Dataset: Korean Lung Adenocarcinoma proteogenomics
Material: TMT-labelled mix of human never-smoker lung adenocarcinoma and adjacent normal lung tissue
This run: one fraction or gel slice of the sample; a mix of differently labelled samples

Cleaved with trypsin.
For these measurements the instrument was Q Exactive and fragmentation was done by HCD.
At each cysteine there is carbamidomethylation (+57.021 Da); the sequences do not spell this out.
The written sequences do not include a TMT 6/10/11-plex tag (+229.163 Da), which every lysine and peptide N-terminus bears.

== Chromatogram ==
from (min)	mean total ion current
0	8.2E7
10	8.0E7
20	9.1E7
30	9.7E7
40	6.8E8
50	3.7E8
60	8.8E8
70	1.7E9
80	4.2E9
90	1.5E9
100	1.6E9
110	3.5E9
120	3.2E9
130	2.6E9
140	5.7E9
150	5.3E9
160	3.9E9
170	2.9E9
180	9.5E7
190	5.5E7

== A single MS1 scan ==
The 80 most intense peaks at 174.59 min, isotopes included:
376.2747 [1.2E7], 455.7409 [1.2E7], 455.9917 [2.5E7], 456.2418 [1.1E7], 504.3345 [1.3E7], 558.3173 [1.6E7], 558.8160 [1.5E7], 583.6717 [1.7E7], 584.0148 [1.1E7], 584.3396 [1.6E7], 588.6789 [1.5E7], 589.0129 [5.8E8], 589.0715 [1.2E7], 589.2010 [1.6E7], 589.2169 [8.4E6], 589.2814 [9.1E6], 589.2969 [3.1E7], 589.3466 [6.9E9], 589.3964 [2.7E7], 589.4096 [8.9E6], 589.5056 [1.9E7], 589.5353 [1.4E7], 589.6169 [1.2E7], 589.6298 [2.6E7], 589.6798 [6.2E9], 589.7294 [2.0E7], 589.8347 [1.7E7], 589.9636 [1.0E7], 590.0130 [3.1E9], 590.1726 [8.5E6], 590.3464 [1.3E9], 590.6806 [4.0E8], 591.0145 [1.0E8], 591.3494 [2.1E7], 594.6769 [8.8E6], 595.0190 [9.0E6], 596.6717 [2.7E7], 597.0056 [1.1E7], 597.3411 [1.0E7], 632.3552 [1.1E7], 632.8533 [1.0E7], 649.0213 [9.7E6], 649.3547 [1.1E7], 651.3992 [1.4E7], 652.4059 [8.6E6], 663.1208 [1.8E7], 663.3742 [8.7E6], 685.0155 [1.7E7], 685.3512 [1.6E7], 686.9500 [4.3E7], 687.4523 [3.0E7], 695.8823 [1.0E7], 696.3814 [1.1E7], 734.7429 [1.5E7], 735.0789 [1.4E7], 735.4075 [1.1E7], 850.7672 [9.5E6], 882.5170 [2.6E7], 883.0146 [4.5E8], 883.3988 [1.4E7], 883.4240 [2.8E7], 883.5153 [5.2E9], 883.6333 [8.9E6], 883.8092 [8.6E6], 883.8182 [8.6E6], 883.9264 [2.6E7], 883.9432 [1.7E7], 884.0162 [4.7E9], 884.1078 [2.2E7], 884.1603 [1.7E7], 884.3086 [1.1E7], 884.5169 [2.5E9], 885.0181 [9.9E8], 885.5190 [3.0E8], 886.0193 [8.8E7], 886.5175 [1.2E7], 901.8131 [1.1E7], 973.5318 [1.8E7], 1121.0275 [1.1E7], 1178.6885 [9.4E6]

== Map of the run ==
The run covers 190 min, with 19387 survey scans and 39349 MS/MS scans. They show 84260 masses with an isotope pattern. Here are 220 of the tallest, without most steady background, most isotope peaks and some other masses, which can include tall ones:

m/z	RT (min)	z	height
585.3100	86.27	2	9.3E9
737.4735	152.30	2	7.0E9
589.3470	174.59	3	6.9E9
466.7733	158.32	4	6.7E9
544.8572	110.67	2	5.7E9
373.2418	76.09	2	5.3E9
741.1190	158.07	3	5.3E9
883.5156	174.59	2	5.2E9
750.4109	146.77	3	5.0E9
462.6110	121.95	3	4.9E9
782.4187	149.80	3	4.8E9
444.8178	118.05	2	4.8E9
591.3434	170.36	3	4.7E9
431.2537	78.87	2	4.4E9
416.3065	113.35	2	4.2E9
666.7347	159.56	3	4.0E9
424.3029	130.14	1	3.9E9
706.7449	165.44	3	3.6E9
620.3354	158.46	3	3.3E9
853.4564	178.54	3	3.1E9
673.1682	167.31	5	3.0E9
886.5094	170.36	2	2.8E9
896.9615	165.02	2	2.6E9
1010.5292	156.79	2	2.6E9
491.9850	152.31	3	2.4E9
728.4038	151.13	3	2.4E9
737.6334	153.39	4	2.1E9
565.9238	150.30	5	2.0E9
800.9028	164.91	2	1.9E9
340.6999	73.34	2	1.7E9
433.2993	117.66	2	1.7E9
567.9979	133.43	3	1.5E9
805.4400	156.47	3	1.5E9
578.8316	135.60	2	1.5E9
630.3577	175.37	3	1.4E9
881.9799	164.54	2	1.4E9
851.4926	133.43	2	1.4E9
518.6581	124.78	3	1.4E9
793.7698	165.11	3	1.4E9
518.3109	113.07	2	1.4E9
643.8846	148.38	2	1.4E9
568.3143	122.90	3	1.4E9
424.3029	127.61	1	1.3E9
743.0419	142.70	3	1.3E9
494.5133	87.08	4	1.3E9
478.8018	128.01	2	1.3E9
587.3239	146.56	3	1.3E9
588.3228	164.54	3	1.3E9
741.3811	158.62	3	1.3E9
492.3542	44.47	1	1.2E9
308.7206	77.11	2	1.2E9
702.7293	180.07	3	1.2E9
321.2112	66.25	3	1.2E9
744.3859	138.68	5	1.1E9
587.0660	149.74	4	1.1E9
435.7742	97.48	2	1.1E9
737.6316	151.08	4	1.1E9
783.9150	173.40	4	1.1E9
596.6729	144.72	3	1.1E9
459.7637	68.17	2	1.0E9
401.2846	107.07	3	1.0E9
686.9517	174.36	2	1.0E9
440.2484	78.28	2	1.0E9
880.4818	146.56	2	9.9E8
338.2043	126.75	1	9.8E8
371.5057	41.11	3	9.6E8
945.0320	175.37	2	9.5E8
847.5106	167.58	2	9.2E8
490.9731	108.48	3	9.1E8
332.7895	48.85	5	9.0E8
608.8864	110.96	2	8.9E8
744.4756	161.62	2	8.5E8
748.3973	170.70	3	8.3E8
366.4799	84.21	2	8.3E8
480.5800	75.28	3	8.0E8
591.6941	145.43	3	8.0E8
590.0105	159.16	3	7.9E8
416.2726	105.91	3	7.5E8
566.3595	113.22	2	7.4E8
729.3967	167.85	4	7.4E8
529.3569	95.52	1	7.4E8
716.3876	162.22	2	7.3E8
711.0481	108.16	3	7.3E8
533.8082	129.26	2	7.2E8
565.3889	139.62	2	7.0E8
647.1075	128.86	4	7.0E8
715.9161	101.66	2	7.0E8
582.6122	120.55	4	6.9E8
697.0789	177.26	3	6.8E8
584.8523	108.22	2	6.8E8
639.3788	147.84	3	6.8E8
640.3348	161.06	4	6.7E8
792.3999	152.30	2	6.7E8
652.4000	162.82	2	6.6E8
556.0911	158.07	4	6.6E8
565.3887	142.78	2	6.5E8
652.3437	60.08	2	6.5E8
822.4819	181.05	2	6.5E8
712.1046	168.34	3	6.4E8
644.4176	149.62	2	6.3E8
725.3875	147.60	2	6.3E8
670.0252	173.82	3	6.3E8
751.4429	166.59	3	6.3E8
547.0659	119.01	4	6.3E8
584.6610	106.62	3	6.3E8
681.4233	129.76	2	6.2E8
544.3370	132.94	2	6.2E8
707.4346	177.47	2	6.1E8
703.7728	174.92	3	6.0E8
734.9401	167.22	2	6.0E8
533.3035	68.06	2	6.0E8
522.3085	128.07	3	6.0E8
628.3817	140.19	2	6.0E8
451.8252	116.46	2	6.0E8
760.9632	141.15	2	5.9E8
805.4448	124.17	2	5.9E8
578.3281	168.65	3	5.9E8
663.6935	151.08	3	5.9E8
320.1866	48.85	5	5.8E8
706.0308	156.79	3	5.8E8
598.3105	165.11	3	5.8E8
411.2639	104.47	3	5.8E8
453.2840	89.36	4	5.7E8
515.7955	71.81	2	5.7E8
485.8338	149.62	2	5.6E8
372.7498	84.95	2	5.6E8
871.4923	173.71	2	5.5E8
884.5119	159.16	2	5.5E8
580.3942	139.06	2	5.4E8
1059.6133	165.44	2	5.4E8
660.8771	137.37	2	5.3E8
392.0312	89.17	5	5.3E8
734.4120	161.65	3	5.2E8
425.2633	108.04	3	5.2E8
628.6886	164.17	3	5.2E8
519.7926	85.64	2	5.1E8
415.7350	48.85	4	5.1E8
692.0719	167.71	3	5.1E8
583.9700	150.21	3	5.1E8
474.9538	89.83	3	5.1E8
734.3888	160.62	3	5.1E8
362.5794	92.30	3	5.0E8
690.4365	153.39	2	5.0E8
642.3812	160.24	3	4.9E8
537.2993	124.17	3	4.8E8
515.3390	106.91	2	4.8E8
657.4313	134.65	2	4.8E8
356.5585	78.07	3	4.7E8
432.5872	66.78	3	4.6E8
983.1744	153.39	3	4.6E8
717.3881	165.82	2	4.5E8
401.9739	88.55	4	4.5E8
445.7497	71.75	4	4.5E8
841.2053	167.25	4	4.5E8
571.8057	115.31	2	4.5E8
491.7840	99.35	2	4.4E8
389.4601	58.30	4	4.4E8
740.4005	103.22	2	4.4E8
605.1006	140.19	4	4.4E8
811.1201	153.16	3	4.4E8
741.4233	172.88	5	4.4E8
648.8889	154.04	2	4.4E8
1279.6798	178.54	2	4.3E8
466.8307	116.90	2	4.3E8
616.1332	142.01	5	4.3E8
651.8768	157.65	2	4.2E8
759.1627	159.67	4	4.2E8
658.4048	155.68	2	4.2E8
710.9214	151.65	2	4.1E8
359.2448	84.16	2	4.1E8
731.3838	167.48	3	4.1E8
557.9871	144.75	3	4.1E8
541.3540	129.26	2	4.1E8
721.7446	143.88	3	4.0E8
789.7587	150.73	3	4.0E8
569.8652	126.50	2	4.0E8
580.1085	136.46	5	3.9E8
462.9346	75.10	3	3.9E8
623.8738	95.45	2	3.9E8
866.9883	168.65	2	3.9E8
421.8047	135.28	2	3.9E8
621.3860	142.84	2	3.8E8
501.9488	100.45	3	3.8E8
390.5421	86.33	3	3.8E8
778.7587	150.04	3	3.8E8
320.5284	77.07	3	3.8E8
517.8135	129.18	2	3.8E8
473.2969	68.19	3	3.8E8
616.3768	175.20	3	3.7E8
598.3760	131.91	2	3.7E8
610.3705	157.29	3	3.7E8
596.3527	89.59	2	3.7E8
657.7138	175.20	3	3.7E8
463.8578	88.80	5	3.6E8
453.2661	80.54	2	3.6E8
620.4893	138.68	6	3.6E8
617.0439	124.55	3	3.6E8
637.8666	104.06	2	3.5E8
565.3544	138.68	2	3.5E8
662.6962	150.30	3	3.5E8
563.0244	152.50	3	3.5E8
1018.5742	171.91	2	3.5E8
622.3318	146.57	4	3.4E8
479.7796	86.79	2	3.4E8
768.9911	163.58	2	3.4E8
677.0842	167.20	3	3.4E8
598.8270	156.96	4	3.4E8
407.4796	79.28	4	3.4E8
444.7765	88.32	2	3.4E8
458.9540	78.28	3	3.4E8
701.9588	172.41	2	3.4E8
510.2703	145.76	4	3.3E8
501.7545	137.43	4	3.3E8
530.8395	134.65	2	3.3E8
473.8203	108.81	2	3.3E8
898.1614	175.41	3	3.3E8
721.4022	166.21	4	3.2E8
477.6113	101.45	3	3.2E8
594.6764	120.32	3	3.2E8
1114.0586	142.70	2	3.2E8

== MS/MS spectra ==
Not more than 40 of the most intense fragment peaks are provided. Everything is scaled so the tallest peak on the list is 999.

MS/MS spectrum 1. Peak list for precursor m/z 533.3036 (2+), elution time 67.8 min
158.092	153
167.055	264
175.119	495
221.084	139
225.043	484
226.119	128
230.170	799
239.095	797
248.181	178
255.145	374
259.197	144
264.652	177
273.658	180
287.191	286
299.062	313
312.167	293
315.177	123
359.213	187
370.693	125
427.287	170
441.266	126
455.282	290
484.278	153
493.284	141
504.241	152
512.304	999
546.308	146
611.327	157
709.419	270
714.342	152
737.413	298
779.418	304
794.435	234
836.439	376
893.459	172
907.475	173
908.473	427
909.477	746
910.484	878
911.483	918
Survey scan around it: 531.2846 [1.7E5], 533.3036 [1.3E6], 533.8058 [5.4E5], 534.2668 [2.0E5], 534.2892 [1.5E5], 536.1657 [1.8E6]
Peaks accounted for: y1 +R at 175.119; y6 at 611.327; y8 +PA at 779.418; b1 +G at 287.191; b3 +PA at 455.282; b4 +G at 512.304; b6 +PQ at 737.413; b7 +G at 794.435; y1-NH3 at 158.092; y2-NH3 at 255.145; y3-NH3 at 312.167; a1 at 259.197; a3 at 427.287; a6 at 709.419; internal PAG at 226.119; tag ion at 230.170
Possible peptides:
1. GPAGPQGPR: strong, 95%
Source protein: Collagen alpha-1(I) chain (COL1A1, P02452)

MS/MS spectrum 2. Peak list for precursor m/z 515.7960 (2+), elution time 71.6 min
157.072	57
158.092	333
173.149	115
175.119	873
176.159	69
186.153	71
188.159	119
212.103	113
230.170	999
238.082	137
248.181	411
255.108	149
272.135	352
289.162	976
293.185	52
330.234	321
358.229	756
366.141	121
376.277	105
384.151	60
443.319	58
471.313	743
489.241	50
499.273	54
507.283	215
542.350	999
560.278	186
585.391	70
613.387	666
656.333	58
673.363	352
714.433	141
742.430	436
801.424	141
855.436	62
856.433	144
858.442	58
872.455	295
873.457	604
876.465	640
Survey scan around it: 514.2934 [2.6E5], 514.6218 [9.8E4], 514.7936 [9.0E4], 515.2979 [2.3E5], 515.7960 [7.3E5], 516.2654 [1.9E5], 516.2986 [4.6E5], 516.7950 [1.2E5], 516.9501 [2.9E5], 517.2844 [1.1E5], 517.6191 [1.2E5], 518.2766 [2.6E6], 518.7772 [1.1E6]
Peaks accounted for: y1 +R at 175.119; y2 +N at 289.162; y4 +AE at 489.241; y5 +A at 560.278; y6 +L at 673.363; b1 +Q at 358.229; b2 +L at 471.313; b3 +A at 542.350; b4 +A at 613.387; b5 +E at 742.430; y1-NH3 at 158.092; y2-NH3 at 272.135; y6-NH3 at 656.333; a1 at 330.234; a2 at 443.319; a4 at 585.391; a5 at 714.433; p-NH3 2+ at 507.283; tag ion at 230.170
Possible peptides:
1. QLAAENR: very strong, 99%
Source protein: Myosin-9 (MYH9, P35579)

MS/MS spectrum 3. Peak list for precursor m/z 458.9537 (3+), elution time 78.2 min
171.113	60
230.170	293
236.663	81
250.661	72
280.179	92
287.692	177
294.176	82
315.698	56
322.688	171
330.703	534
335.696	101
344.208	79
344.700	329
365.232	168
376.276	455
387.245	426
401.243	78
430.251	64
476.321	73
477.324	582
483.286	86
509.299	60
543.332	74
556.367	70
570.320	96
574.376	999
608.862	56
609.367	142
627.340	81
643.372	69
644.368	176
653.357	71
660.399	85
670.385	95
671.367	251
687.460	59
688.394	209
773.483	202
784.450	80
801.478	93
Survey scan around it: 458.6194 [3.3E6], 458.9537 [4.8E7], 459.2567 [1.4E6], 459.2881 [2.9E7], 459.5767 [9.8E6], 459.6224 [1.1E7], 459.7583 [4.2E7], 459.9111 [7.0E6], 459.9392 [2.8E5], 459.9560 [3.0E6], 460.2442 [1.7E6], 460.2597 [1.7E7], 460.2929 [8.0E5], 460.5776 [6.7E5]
Peaks accounted for: y1 +K at 376.276; y2 +T at 477.324; y3 +P at 574.376; y3 2+ at 287.692; y4 +I at 687.460; b2 2+ +RN at 250.661; b3 2+ +S at 294.176; b4 +T at 688.394; b4 2+ at 344.700; b5 +I at 801.478; b5 2+ at 401.243; y3-H2O at 556.367; b2-NH3 at 483.286; b3-NH3 at 570.320; b4-H2O at 670.385; b4-NH3 at 671.367; b4-H2O 2+ at 335.696; b5-NH3 at 784.450; a4 at 660.399; a5 at 773.483; tag ion at 230.170
Possible peptides:
1. RNSTIPTK: very strong, 99%
Source protein: Heat shock 70 kDa protein 1A (HSPA1A, P0DMV8) (or a close relative)

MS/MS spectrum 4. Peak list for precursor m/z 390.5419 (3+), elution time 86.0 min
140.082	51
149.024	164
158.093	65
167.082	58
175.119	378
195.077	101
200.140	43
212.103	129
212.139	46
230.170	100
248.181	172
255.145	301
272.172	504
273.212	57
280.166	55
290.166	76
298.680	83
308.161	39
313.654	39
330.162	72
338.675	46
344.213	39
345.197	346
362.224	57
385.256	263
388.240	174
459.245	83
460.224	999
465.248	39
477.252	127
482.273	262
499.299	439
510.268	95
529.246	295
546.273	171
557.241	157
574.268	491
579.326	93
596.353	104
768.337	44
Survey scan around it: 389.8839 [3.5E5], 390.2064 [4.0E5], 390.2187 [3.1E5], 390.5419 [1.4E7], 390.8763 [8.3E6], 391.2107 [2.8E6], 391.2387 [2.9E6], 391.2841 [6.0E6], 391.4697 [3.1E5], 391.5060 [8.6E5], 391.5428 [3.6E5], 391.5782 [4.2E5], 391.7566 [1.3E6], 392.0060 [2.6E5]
Peaks accounted for: y1 +R at 175.119; y2 +P at 272.172; y3 +L at 385.256; y4 +N at 499.299; y5 +P at 596.353; y5 2+ at 298.680; b1 +D at 345.197; b2 +D at 460.224; b3 +N at 574.268; y1-NH3 at 158.093; y2-NH3 at 255.145; y4-NH3 at 482.273; y5-NH3 at 579.326; y5-NH3 2+ at 290.166; b3-NH3 at 557.241; b5-NH3 at 768.337; a3 at 546.273; internal NP at 212.103; tag ion at 230.170
Possible peptides:
1. DDNPNLPR: very strong, 99%
Source protein: Albumin (ALB, P02768)

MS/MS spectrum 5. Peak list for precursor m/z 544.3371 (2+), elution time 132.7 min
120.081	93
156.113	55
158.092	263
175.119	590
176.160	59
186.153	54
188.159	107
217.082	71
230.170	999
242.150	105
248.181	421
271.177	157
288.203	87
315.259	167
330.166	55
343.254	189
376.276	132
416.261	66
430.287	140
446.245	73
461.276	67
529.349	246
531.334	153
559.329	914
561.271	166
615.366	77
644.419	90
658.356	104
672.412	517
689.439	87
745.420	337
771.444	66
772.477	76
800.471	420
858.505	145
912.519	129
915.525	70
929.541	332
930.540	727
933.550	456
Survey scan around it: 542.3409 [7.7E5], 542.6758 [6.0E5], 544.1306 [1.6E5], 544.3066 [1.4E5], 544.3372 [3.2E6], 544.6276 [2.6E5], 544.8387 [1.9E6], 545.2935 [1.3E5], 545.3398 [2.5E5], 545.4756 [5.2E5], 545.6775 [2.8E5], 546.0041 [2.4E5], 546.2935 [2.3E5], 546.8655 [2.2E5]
Peaks accounted for: y1 +R at 175.119; y2 +L at 288.203; y3 +Q at 416.261; y4 +L at 529.349; y6 +SE at 745.420; b1 +L at 343.254; b2 +S at 430.287; b3 +E at 559.329; b4 +L at 672.412; b5 +Q at 800.471; y1-NH3 at 158.092; y2-NH3 at 271.177; a1 at 315.259; a3 at 531.334; a4 at 644.419; a5 at 772.477; internal SE at 217.082; internal LQ at 242.150; internal SEL at 330.166; tag ion at 230.170
Possible peptides:
1. LSELQLR: very strong, 99%
Source protein: Probable E3 ubiquitin-protein ligase HERC1 (HERC1, Q15751) (or a close relative)

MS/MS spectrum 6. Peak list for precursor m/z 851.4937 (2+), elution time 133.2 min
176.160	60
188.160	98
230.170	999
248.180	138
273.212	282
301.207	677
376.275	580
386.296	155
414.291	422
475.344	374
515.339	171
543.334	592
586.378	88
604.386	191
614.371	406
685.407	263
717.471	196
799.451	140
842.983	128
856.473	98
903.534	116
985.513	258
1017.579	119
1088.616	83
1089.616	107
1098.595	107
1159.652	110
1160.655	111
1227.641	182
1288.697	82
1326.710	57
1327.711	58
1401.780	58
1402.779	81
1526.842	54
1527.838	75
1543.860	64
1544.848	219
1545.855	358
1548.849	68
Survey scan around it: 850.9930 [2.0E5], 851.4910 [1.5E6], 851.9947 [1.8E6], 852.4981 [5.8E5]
Peaks accounted for: y1 +K at 376.275; y2 +V at 475.344; y3 +E at 604.386; y4 +L at 717.471; y6 +GE at 903.534; y7 +N at 1017.579; y8 +A at 1088.616; y9 +A at 1159.652; y10 +E at 1288.697; y11 +L at 1401.780; b1 +A at 301.207; b2 +L at 414.291; b3 +E at 543.334; b4 +A at 614.371; b5 +A at 685.407; b6 +N at 799.451; b7 +G at 856.473; b8 +E at 985.513; b9 +L at 1098.595; b10 +E at 1227.641; b11 +V at 1326.710; y3-H2O at 586.378; a1 at 273.212; a2 at 386.296; a3 at 515.339; p-NH3 2+ at 842.983; tag ion at 230.170; y8 isotope at 1089.616; y9 isotope at 1160.655; b11 isotope at 1327.711; y11 isotope at 1402.779
Possible peptides:
1. ALEAANGELEVK: very strong, 99%
Source protein: Keratin, type I cytoskeletal 19 (KRT19, P08727) (or a close relative)

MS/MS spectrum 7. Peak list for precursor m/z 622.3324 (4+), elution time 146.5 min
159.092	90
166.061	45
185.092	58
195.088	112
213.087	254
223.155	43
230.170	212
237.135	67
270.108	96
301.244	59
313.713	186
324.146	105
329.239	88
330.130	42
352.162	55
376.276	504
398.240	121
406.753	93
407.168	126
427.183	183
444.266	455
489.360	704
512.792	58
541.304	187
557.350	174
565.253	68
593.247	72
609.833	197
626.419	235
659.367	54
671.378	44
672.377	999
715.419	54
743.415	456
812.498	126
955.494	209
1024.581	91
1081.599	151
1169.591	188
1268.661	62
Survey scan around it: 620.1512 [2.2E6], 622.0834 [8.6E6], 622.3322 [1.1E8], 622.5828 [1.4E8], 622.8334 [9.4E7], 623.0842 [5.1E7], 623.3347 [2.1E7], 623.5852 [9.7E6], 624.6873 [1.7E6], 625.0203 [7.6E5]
Peaks accounted for: y1 +K at 376.276; y2 +L at 489.360; y3 +H at 626.419; y3 2+ at 313.713; y4 +W at 812.498; y4 2+ at 406.753; y6 +PD at 1024.581; y6 2+ at 512.792; y7 +G at 1081.599; y7 2+ at 541.304; y8 2+ +H at 609.833; y9 2+ +V at 659.367; b1 +V at 329.239; b2 +D at 444.266; b3 +I at 557.350; b4 +D at 672.377; b5 +A at 743.415; b7 +PD at 955.494; b9 +VD at 1169.591; b10 +V at 1268.661; y4-NH3 2+ at 398.240; a1 at 301.244; a5 at 715.419; internal PD-CO at 185.092; internal HG at 195.088; internal PD at 213.087; internal VH at 237.135; internal GPD at 270.108; internal WH at 324.146; internal DVD at 330.130; internal DVH at 352.162; internal HGPD at 407.168; internal PDVD at 427.183; immonium W at 159.092; tag ion at 230.170
Possible peptides:
1. VDIDAPDVDVHGPDWHLK: very strong, 99%
Source protein: Neuroblast differentiation-associated protein AHNAK (AHNAK, Q09666)

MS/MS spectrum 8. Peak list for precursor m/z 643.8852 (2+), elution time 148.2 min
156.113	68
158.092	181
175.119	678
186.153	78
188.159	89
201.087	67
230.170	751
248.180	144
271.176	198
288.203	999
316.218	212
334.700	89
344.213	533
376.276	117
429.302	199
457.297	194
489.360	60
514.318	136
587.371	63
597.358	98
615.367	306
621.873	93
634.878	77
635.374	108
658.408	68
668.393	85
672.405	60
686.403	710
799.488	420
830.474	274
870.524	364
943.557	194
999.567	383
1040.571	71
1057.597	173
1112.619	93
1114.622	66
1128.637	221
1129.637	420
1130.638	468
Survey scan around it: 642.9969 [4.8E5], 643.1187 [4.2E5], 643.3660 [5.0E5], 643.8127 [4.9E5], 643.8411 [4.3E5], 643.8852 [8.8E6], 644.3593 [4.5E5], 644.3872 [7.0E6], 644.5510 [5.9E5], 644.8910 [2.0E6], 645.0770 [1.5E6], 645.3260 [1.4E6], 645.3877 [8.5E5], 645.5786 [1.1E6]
Peaks accounted for: y1 +R at 175.119; y2 +L at 288.203; y6 at 672.405; y8 +GT at 830.474; y9 +L at 943.557; b1 +N at 344.213; b2 +L at 457.297; b3 +G at 514.318; b4 +T at 615.367; b5 +A at 686.403; b6 +L at 799.488; b7 +A at 870.524; b8 +E at 999.567; y1-NH3 at 158.092; y2-NH3 at 271.176; b4-H2O at 597.358; b5-H2O at 668.393; a1 at 316.218; a2 at 429.302; a4 at 587.371; a5 at 658.408; p-H2O 2+ at 634.878; p-NH3 2+ at 635.374; internal AE at 201.087; tag ion at 230.170
Possible peptides:
1. NLGTALAELR: very strong, 99%
Source protein: Talin-1 (TLN1, Q9Y490)

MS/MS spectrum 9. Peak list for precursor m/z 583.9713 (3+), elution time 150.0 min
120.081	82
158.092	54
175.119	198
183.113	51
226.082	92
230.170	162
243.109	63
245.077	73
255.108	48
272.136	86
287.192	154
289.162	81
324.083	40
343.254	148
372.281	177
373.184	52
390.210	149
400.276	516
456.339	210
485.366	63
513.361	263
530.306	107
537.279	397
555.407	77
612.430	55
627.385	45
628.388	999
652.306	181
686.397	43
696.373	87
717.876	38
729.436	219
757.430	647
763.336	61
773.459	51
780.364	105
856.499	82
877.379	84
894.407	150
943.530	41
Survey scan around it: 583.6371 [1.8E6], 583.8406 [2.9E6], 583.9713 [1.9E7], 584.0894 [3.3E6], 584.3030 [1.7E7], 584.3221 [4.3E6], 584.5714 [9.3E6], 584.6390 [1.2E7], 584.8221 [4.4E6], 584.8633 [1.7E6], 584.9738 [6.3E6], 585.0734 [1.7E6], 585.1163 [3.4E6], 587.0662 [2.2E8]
Peaks accounted for: y1 +R at 175.119; y2 +N at 289.162; y3 +T at 390.210; y4 +F at 537.279; y5 +D at 652.306; y6 +Q at 780.364; y7 +N at 894.407; b1 +G at 287.192; b2 +L at 400.276; b3 +I at 513.361; b4 +D at 628.388; b5 +E at 757.430; b6 +V at 856.499; y1-NH3 at 158.092; y2-NH3 at 272.136; y3-NH3 at 373.184; y6-NH3 at 763.336; y7-NH3 at 877.379; a2 at 372.281; a3 at 485.366; a5 at 729.436; internal NQ at 243.109; internal DE at 245.077; immonium F at 120.081; tag ion at 230.170
Possible peptides:
1. GLIDEVNQDFTNR: very strong, 99%
Source protein: Fibrinogen alpha chain (FGA, P02671)

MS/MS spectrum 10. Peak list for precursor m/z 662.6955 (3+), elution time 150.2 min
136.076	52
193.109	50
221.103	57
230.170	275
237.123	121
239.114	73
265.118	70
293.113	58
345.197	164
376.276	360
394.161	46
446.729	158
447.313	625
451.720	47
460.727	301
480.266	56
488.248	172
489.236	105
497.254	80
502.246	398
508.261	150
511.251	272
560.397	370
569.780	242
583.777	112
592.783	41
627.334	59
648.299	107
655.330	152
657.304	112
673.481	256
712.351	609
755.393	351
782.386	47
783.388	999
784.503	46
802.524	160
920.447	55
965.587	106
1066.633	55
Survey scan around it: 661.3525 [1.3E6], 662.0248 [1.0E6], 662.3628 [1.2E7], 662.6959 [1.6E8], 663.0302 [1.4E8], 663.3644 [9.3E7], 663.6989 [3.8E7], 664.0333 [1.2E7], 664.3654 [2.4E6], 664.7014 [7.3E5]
Peaks accounted for: y1 +K at 376.276; y2 +A at 447.313; y3 +L at 560.397; y4 +L at 673.481; y5 +E at 802.524; y6 +Y at 965.587; y7 +T at 1066.633; b1 +D at 345.197; b2 +Y at 508.261; b3 +F at 655.330; b4 +G at 712.351; b5 +A at 783.388; b6 +H at 920.447; b6 2+ at 460.727; b7 2+ +T at 511.251; b8 2+ +Y at 592.783; b9 2+ +E at 657.304; b6-H2O 2+ at 451.720; b7-H2O 2+ at 502.246; b8-H2O 2+ at 583.777; b9-H2O 2+ at 648.299; a2 at 480.266; a3 at 627.334; a5 at 755.393; internal HT-H2O at 221.103; internal TY-CO at 237.123; internal HT at 239.114; internal TY at 265.118; internal YE at 293.113; internal TYE at 394.161; immonium Y at 136.076; tag ion at 230.170
Possible peptides:
1. DYFGAHTYELLAK: very strong, 99%
Source protein: 6-phosphogluconate dehydrogenase, decarboxylating (PGD, P52209)

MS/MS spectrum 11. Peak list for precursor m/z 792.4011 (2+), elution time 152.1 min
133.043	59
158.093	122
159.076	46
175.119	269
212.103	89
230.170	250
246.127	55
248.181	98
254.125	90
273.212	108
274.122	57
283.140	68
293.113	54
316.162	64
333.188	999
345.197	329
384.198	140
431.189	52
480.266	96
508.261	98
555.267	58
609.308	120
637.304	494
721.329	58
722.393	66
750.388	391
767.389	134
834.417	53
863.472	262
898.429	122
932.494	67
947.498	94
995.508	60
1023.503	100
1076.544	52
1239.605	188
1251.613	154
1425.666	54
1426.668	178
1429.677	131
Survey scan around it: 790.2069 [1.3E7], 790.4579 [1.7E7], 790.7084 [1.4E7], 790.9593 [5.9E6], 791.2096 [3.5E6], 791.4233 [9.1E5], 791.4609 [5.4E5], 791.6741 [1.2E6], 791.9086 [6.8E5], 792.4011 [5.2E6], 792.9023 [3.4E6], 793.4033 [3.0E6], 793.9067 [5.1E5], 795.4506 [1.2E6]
Peaks accounted for: y1 +R at 175.119; y3 +GT at 333.188; y6 +CLD at 721.329; y7 +L at 834.417; y8 +L at 947.498; y9 +E at 1076.544; y10 +Y at 1239.605; b1 +D at 345.197; b2 +Y at 508.261; b3 +E at 637.304; b4 +L at 750.388; b5 +L at 863.472; b6 +C at 1023.503; b8 +LD at 1251.613; y1-NH3 at 158.093; y3-NH3 at 316.162; y4-NH3 at 431.189; a2 at 480.266; a3 at 609.308; a4 at 722.393; a6 at 995.508; internal GT at 159.076; internal LC-CO at 246.127; internal LC at 274.122; internal YE at 293.113; immonium C(cam) at 133.043; tag ion at 230.170
Possible peptides:
1. DYELLCLDGTR: very strong, 99%
Source protein: Serotransferrin (TF, P02787)

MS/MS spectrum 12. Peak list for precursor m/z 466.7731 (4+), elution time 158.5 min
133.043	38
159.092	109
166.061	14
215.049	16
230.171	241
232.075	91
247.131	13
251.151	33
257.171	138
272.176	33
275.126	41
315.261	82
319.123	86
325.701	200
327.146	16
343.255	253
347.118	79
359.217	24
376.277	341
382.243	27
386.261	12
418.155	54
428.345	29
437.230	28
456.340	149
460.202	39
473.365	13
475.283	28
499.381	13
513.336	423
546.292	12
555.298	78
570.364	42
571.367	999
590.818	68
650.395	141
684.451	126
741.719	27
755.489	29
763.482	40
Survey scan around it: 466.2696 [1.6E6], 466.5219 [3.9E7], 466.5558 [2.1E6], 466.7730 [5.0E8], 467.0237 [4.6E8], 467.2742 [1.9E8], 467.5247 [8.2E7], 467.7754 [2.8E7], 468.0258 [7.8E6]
Peaks accounted for: y1 +K at 376.277; y2 +H at 513.336; y2 2+ at 257.171; y3 +H at 650.395; y3 2+ at 325.701; y4 +I at 763.482; y4 2+ at 382.243; y5 2+ +W at 475.283; y6 2+ +C at 555.298; y7 2+ +A at 590.818; b1 +L at 343.255; b2 +L at 456.340; b3 +D at 571.367; b4 +I at 684.451; b5 +A at 755.489; a1 at 315.261; a2 at 428.345; internal AC at 232.075; internal HH-CO at 247.131; internal IH at 251.151; internal HH at 275.126; internal CW-CO at 319.123; internal CW at 347.118; internal ACW at 418.155; internal WIH at 437.230; internal CWI at 460.202; immonium C(cam) at 133.043; immonium W at 159.092; tag ion at 230.171
Possible peptides:
1. LLDIACWIHHK: very strong, 99%
Source protein: Cathepsin D (CTSD, P07339)

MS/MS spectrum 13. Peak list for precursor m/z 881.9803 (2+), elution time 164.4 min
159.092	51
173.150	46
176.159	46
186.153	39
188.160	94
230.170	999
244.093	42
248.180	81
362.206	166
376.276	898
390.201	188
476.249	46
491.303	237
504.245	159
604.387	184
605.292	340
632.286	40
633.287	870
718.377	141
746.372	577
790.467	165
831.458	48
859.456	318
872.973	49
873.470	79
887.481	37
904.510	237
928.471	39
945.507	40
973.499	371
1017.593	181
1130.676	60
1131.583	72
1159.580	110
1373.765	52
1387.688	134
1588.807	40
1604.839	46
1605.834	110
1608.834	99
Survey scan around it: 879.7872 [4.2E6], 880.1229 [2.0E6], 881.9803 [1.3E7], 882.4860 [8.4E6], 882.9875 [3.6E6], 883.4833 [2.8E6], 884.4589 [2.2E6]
Peaks accounted for: y1 +K at 376.276; y2 +D at 491.303; y3 +L at 604.387; y4 +W at 790.467; y5 +N at 904.510; y6 +I at 1017.593; y7 +I at 1130.676; y9 +NE at 1373.765; b1 +C at 390.201; b2 +N at 504.245; b3 +E at 633.287; b4 +I at 746.372; b5 +I at 859.456; b6 +N at 973.499; b7 +W at 1159.580; b9 +LD at 1387.688; y5-NH3 at 887.481; a1 at 362.206; a2 at 476.249; a3 at 605.292; a4 at 718.377; a5 at 831.458; a6 at 945.507; a7 at 1131.583; p-H2O 2+ at 872.973; p-NH3 2+ at 873.470; internal NE at 244.093; immonium W at 159.092; tag ion at 230.170
Possible peptides:
1. CNEIINWLDK: very strong, 99%
Source protein: Heat shock cognate 71 kDa protein (HSPA8, P11142)

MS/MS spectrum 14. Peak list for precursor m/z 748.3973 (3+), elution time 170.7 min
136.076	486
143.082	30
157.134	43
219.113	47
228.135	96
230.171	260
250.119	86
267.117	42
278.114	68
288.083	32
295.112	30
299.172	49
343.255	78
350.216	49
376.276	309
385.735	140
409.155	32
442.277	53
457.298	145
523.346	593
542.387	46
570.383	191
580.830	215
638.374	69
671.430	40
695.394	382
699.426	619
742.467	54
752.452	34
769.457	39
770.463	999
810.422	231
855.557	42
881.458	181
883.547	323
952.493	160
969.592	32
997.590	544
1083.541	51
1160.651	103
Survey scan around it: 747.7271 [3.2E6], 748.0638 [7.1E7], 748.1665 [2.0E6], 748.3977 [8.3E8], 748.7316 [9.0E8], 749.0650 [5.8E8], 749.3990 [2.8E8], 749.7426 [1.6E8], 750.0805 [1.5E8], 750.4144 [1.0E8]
Peaks accounted for: y1 +K at 376.276; y2 +F at 523.346; y3 +D at 638.374; y4 +G at 695.394; y5 +D at 810.422; y6 +A at 881.458; y7 +A at 952.493; y8 +M at 1083.541; b1 +L at 343.255; b2 +N at 457.298; b3 +L at 570.383; b4 +E at 699.426; b5 +A at 770.463; b6 +I at 883.547; b7 +N at 997.590; b8 +Y at 1160.651; b5-H2O at 752.452; a3 at 542.387; a4 at 671.430; a5 at 742.467; a6 at 855.557; a7 at 969.592; internal AA at 143.082; internal NL at 228.135; internal NY-CO at 250.119; internal YM-CO at 267.117; internal NY at 278.114; internal DGD at 288.083; internal YM at 295.112; internal AIN at 299.172; internal NYM at 409.155; immonium Y at 136.076; tag ion at 230.171
Possible peptides:
1. LNLEAINYMAADGDFK: very strong, 99%
Source protein: Galectin-1 (LGALS1, P09382)

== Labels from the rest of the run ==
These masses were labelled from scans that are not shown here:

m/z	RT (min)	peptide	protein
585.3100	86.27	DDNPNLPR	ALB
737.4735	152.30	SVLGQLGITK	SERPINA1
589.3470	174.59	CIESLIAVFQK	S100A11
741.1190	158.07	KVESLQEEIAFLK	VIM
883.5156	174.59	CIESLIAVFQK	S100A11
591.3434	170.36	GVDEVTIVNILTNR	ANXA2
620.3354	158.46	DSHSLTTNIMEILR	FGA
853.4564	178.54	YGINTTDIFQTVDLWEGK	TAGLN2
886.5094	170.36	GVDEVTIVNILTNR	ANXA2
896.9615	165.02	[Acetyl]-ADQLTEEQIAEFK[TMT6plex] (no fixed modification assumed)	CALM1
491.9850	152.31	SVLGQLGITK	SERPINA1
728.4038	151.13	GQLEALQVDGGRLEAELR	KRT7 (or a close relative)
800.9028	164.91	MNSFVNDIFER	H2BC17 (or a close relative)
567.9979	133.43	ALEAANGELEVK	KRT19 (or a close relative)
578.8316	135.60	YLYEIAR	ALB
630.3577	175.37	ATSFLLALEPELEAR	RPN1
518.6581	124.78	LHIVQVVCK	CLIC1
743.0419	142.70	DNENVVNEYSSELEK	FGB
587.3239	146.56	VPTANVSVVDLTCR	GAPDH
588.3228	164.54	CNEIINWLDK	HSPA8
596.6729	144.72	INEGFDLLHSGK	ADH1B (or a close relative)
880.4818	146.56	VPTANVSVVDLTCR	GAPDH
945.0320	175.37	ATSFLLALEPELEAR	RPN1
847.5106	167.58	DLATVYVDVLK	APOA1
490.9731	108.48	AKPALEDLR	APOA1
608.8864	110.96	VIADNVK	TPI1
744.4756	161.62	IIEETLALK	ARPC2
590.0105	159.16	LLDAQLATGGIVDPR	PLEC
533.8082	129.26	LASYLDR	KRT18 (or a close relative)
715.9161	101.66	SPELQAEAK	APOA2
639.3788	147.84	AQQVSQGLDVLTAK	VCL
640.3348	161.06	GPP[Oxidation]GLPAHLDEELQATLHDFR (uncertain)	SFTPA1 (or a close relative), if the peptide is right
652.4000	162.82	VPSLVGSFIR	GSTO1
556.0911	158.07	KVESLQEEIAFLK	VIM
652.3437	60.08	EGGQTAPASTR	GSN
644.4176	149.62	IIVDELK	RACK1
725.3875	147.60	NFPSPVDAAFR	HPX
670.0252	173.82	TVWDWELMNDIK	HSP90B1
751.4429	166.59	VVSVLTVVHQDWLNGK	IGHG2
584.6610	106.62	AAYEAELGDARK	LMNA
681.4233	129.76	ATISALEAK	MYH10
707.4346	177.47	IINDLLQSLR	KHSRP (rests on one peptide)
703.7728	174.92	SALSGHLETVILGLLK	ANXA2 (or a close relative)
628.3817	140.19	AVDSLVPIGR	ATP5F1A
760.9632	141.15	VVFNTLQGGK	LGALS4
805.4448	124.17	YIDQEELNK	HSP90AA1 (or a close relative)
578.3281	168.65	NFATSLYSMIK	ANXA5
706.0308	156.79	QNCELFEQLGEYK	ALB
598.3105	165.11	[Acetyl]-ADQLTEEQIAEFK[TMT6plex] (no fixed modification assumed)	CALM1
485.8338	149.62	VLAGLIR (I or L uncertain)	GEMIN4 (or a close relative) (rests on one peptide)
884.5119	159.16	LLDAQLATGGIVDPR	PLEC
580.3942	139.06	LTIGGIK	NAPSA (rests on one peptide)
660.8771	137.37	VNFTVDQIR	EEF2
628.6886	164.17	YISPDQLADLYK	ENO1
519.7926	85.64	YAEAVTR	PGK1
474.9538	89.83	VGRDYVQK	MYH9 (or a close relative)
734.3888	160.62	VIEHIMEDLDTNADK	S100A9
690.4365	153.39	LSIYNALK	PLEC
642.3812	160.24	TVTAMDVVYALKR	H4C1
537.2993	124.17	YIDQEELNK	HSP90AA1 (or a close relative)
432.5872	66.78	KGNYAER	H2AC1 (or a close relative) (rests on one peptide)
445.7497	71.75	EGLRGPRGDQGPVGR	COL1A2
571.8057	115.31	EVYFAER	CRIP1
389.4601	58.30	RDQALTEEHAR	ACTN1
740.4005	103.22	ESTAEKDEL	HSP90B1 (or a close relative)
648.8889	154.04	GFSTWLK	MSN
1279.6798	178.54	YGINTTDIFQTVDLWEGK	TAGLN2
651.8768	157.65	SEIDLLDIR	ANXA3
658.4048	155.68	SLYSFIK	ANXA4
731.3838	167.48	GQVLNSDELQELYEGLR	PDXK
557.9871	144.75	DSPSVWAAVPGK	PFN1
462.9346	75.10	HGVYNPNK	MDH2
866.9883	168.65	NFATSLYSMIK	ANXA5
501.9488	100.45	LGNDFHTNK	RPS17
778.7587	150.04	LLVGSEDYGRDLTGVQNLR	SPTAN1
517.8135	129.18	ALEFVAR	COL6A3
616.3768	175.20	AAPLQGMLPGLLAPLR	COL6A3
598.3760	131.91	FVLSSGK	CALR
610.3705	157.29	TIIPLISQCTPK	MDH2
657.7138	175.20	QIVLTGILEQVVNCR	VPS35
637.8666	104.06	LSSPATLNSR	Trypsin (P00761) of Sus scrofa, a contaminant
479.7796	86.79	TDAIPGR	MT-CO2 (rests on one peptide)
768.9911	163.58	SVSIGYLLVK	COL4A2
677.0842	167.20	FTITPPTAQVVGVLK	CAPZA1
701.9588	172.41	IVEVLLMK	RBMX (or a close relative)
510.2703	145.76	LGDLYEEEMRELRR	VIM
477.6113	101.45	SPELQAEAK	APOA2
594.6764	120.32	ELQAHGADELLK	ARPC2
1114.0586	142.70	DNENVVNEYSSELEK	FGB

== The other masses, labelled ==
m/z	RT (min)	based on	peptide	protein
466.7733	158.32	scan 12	LLDIACWIHHK	CTSD
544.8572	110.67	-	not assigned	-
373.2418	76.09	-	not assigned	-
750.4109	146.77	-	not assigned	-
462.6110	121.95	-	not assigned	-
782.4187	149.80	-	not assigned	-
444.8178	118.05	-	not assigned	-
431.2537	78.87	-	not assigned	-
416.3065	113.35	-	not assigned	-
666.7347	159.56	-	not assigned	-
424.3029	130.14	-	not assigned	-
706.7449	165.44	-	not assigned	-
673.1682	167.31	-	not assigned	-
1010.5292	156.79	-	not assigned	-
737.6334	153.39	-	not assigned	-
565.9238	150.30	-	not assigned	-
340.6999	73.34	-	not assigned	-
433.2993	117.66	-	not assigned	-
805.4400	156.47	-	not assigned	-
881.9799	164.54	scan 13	CNEIINWLDK	HSPA8
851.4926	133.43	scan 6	ALEAANGELEVK	KRT19 (or a close relative)
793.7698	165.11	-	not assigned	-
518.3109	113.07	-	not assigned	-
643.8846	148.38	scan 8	NLGTALAELR	TLN1
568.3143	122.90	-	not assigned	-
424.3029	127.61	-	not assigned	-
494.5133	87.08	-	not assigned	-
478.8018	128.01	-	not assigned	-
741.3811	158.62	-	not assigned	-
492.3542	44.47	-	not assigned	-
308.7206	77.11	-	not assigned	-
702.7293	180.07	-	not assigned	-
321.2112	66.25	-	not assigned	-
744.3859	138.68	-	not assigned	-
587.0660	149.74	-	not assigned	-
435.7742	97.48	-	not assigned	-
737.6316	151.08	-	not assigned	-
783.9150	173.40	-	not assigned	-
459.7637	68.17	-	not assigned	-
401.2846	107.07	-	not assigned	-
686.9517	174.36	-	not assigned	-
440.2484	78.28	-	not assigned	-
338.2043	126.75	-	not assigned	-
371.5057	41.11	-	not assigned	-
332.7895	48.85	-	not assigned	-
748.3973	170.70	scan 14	LNLEAINYMAADGDFK	LGALS1
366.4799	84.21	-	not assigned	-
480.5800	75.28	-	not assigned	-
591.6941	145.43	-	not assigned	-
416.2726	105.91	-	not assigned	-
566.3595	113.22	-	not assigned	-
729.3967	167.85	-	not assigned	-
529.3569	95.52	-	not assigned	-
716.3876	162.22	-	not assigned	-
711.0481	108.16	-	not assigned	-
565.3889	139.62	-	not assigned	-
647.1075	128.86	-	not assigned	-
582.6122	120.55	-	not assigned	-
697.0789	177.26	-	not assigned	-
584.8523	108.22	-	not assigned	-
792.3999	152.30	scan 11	DYELLCLDGTR	TF
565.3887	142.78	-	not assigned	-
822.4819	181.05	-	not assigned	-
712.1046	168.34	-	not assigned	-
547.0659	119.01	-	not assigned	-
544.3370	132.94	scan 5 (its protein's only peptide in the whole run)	LSELQLR	HERC1 (or a close relative) (rests on one peptide)
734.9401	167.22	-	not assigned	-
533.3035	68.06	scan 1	GPAGPQGPR	COL1A1
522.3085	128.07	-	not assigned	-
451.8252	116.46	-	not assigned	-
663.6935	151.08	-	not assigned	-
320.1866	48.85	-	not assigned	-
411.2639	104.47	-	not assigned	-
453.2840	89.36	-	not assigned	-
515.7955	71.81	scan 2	QLAAENR	MYH9
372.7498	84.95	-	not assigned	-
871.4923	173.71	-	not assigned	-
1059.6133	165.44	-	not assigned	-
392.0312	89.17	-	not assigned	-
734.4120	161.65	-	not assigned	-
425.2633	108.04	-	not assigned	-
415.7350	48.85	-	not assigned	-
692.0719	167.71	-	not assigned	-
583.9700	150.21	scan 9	GLIDEVNQDFTNR	FGA
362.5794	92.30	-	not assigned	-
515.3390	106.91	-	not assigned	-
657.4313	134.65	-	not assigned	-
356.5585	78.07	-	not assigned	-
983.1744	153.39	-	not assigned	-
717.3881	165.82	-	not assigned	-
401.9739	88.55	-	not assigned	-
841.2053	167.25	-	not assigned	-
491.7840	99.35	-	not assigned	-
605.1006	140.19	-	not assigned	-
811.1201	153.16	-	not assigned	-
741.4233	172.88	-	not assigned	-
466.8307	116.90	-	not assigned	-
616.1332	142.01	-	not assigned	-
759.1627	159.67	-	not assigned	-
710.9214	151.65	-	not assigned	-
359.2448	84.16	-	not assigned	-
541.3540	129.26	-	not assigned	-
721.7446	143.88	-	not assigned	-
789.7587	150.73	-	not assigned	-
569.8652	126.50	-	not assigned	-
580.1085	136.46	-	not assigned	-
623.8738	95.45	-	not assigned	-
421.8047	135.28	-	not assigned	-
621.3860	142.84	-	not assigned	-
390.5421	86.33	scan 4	DDNPNLPR	ALB
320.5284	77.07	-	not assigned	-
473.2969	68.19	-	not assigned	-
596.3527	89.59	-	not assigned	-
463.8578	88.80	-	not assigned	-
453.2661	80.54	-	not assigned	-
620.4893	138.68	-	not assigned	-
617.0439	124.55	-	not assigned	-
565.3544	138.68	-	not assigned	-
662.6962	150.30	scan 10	DYFGAHTYELLAK	PGD
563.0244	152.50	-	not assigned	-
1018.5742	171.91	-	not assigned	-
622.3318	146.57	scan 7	VDIDAPDVDVHGPDWHLK	AHNAK
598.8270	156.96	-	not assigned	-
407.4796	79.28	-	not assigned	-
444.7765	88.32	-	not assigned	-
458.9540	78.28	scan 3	RNSTIPTK	HSPA1A (or a close relative)
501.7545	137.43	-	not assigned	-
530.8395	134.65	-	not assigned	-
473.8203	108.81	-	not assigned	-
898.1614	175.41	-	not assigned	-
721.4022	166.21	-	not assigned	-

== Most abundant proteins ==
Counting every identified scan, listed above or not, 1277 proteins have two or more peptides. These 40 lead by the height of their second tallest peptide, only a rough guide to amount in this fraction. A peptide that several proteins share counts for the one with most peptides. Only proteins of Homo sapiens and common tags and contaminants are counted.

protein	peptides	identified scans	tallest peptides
Histone H2B type 1-O (H2BC17, P23527) (or a close relative)	8	24	7.7E9 1.9E9 6.7E7
Albumin (ALB, P02768)	51	101	9.3E9 1.5E9 5.8E8
Apolipoprotein A-I (APOA1, P02647)	10	16	9.2E8 9.1E8 2.7E7
Serotransferrin (TF, P02787)	16	29	1.1E9 6.7E8 9.3E7
Talin-1 (TLN1, Q9Y490)	16	20	1.4E9 6.4E8 8.9E7
Annexin A2 (ANXA2, P07355)	7	20	4.7E9 6.0E8 1.6E8
Myosin-9 (MYH9, P35579)	41	70	5.7E8 5.1E8 1.4E8
Fibrinogen alpha chain (FGA, P02671)	15	35	3.3E9 5.1E8 5.8E7
Plectin (PLEC, Q15149)	48	66	7.9E8 5.0E8 2.6E8
Endoplasmin (HSP90B1, P14625)	14	21	6.3E8 4.4E8 5.2E7
Malate dehydrogenase, mitochondrial (MDH2, P40926)	6	12	1.1E9 3.9E8 3.7E8
Heat shock cognate 71 kDa protein (HSPA8, P11142)	7	14	1.4E9 3.8E8 1.3E8
Small ribosomal subunit protein eS17 (RPS17, P08708)	5	10	4.2E8 3.8E8 6.8E6
Collagen alpha-3(VI) chain (COL6A3, P12111)	22	37	3.8E8 3.7E8 2.5E8
Vimentin (VIM, P08670)	26	40	6.6E8 3.3E8 2.4E8
Actin-related protein 2/3 complex subunit 2 (ARPC2, O15144)	6	9	8.5E8 3.2E8 4.1E6
Gelsolin (GSN, P06396)	9	15	6.5E8 3.1E8 1.0E7
Galectin-4 (LGALS4, P56470)	4	9	5.9E8 3.1E8 5.9E7
Histone H4 (H4C1, P62805)	9	19	4.9E8 2.9E8 2.2E8
Hemoglobin subunit beta (HBB, P68871)	11	27	9.2E9 2.8E8 6.6E7
Small ribosomal subunit protein RACK1 (RACK1, P63244)	5	7	6.3E8 2.8E8 4.6E7
Calmodulin-1 (CALM1, P0DP23)	9	18	2.6E9 2.7E8 3.7E7
Heat shock 70 kDa protein 1A (HSPA1A, P0DMV8)	8	12	3.4E8 2.7E8 1.5E8
Endoplasmic reticulum chaperone BiP (HSPA5, P11021)	11	22	3.5E9 2.5E8 1.3E8
Keratin, type I cytoskeletal 18 (KRT18, P05783)	16	20	7.2E8 2.5E8 1.5E7
Fibrinogen beta chain (FGB, P02675)	12	17	1.3E9 2.3E8 9.0E6
Chloride intracellular channel protein 1 (CLIC1, O00299)	8	13	1.4E9 2.3E8 2.0E8
Glyceraldehyde-3-phosphate dehydrogenase (GAPDH, P04406)	7	24	1.3E9 2.2E8 1.7E8
Transgelin-2 (TAGLN2, P37802)	8	16	4.3E8 2.1E8 2.2E7
Small ribosomal subunit protein eS1 (RPS3A, P61247)	5	11	2.0E8 2.0E8 2.9E7
Keratin, type I cytoskeletal 19 (KRT19, P08727)	18	32	1.5E9 1.8E8 1.5E8
Heat shock protein HSP 90-alpha (HSP90AA1, P07900)	10	15	5.9E8 1.8E8 9.4E6
Complement C3 (C3, P01024)	20	26	2.2E8 1.7E8 1.0E8
Myosin-10 (MYH10, P35580)	12	18	6.2E8 1.7E8 1.5E8
Calnexin (CANX, P27824)	2	4	2.9E8 1.7E8
Collagen alpha-1(I) chain (COL1A1, P02452)	13	25	6.0E8 1.6E8 3.6E7
Neutral alpha-glucosidase AB (GANAB, Q14697)	8	10	2.2E8 1.5E8 1.1E8
Staphylococcal nuclease domain-containing protein 1 (SND1, Q7KZF4)	5	7	1.5E8 1.5E8 7.4E7
Vinculin (VCL, P18206)	12	17	6.8E8 1.4E8 1.2E8
Protein disulfide-isomerase (P4HB, P07237)	10	14	1.5E8 1.4E8 1.4E7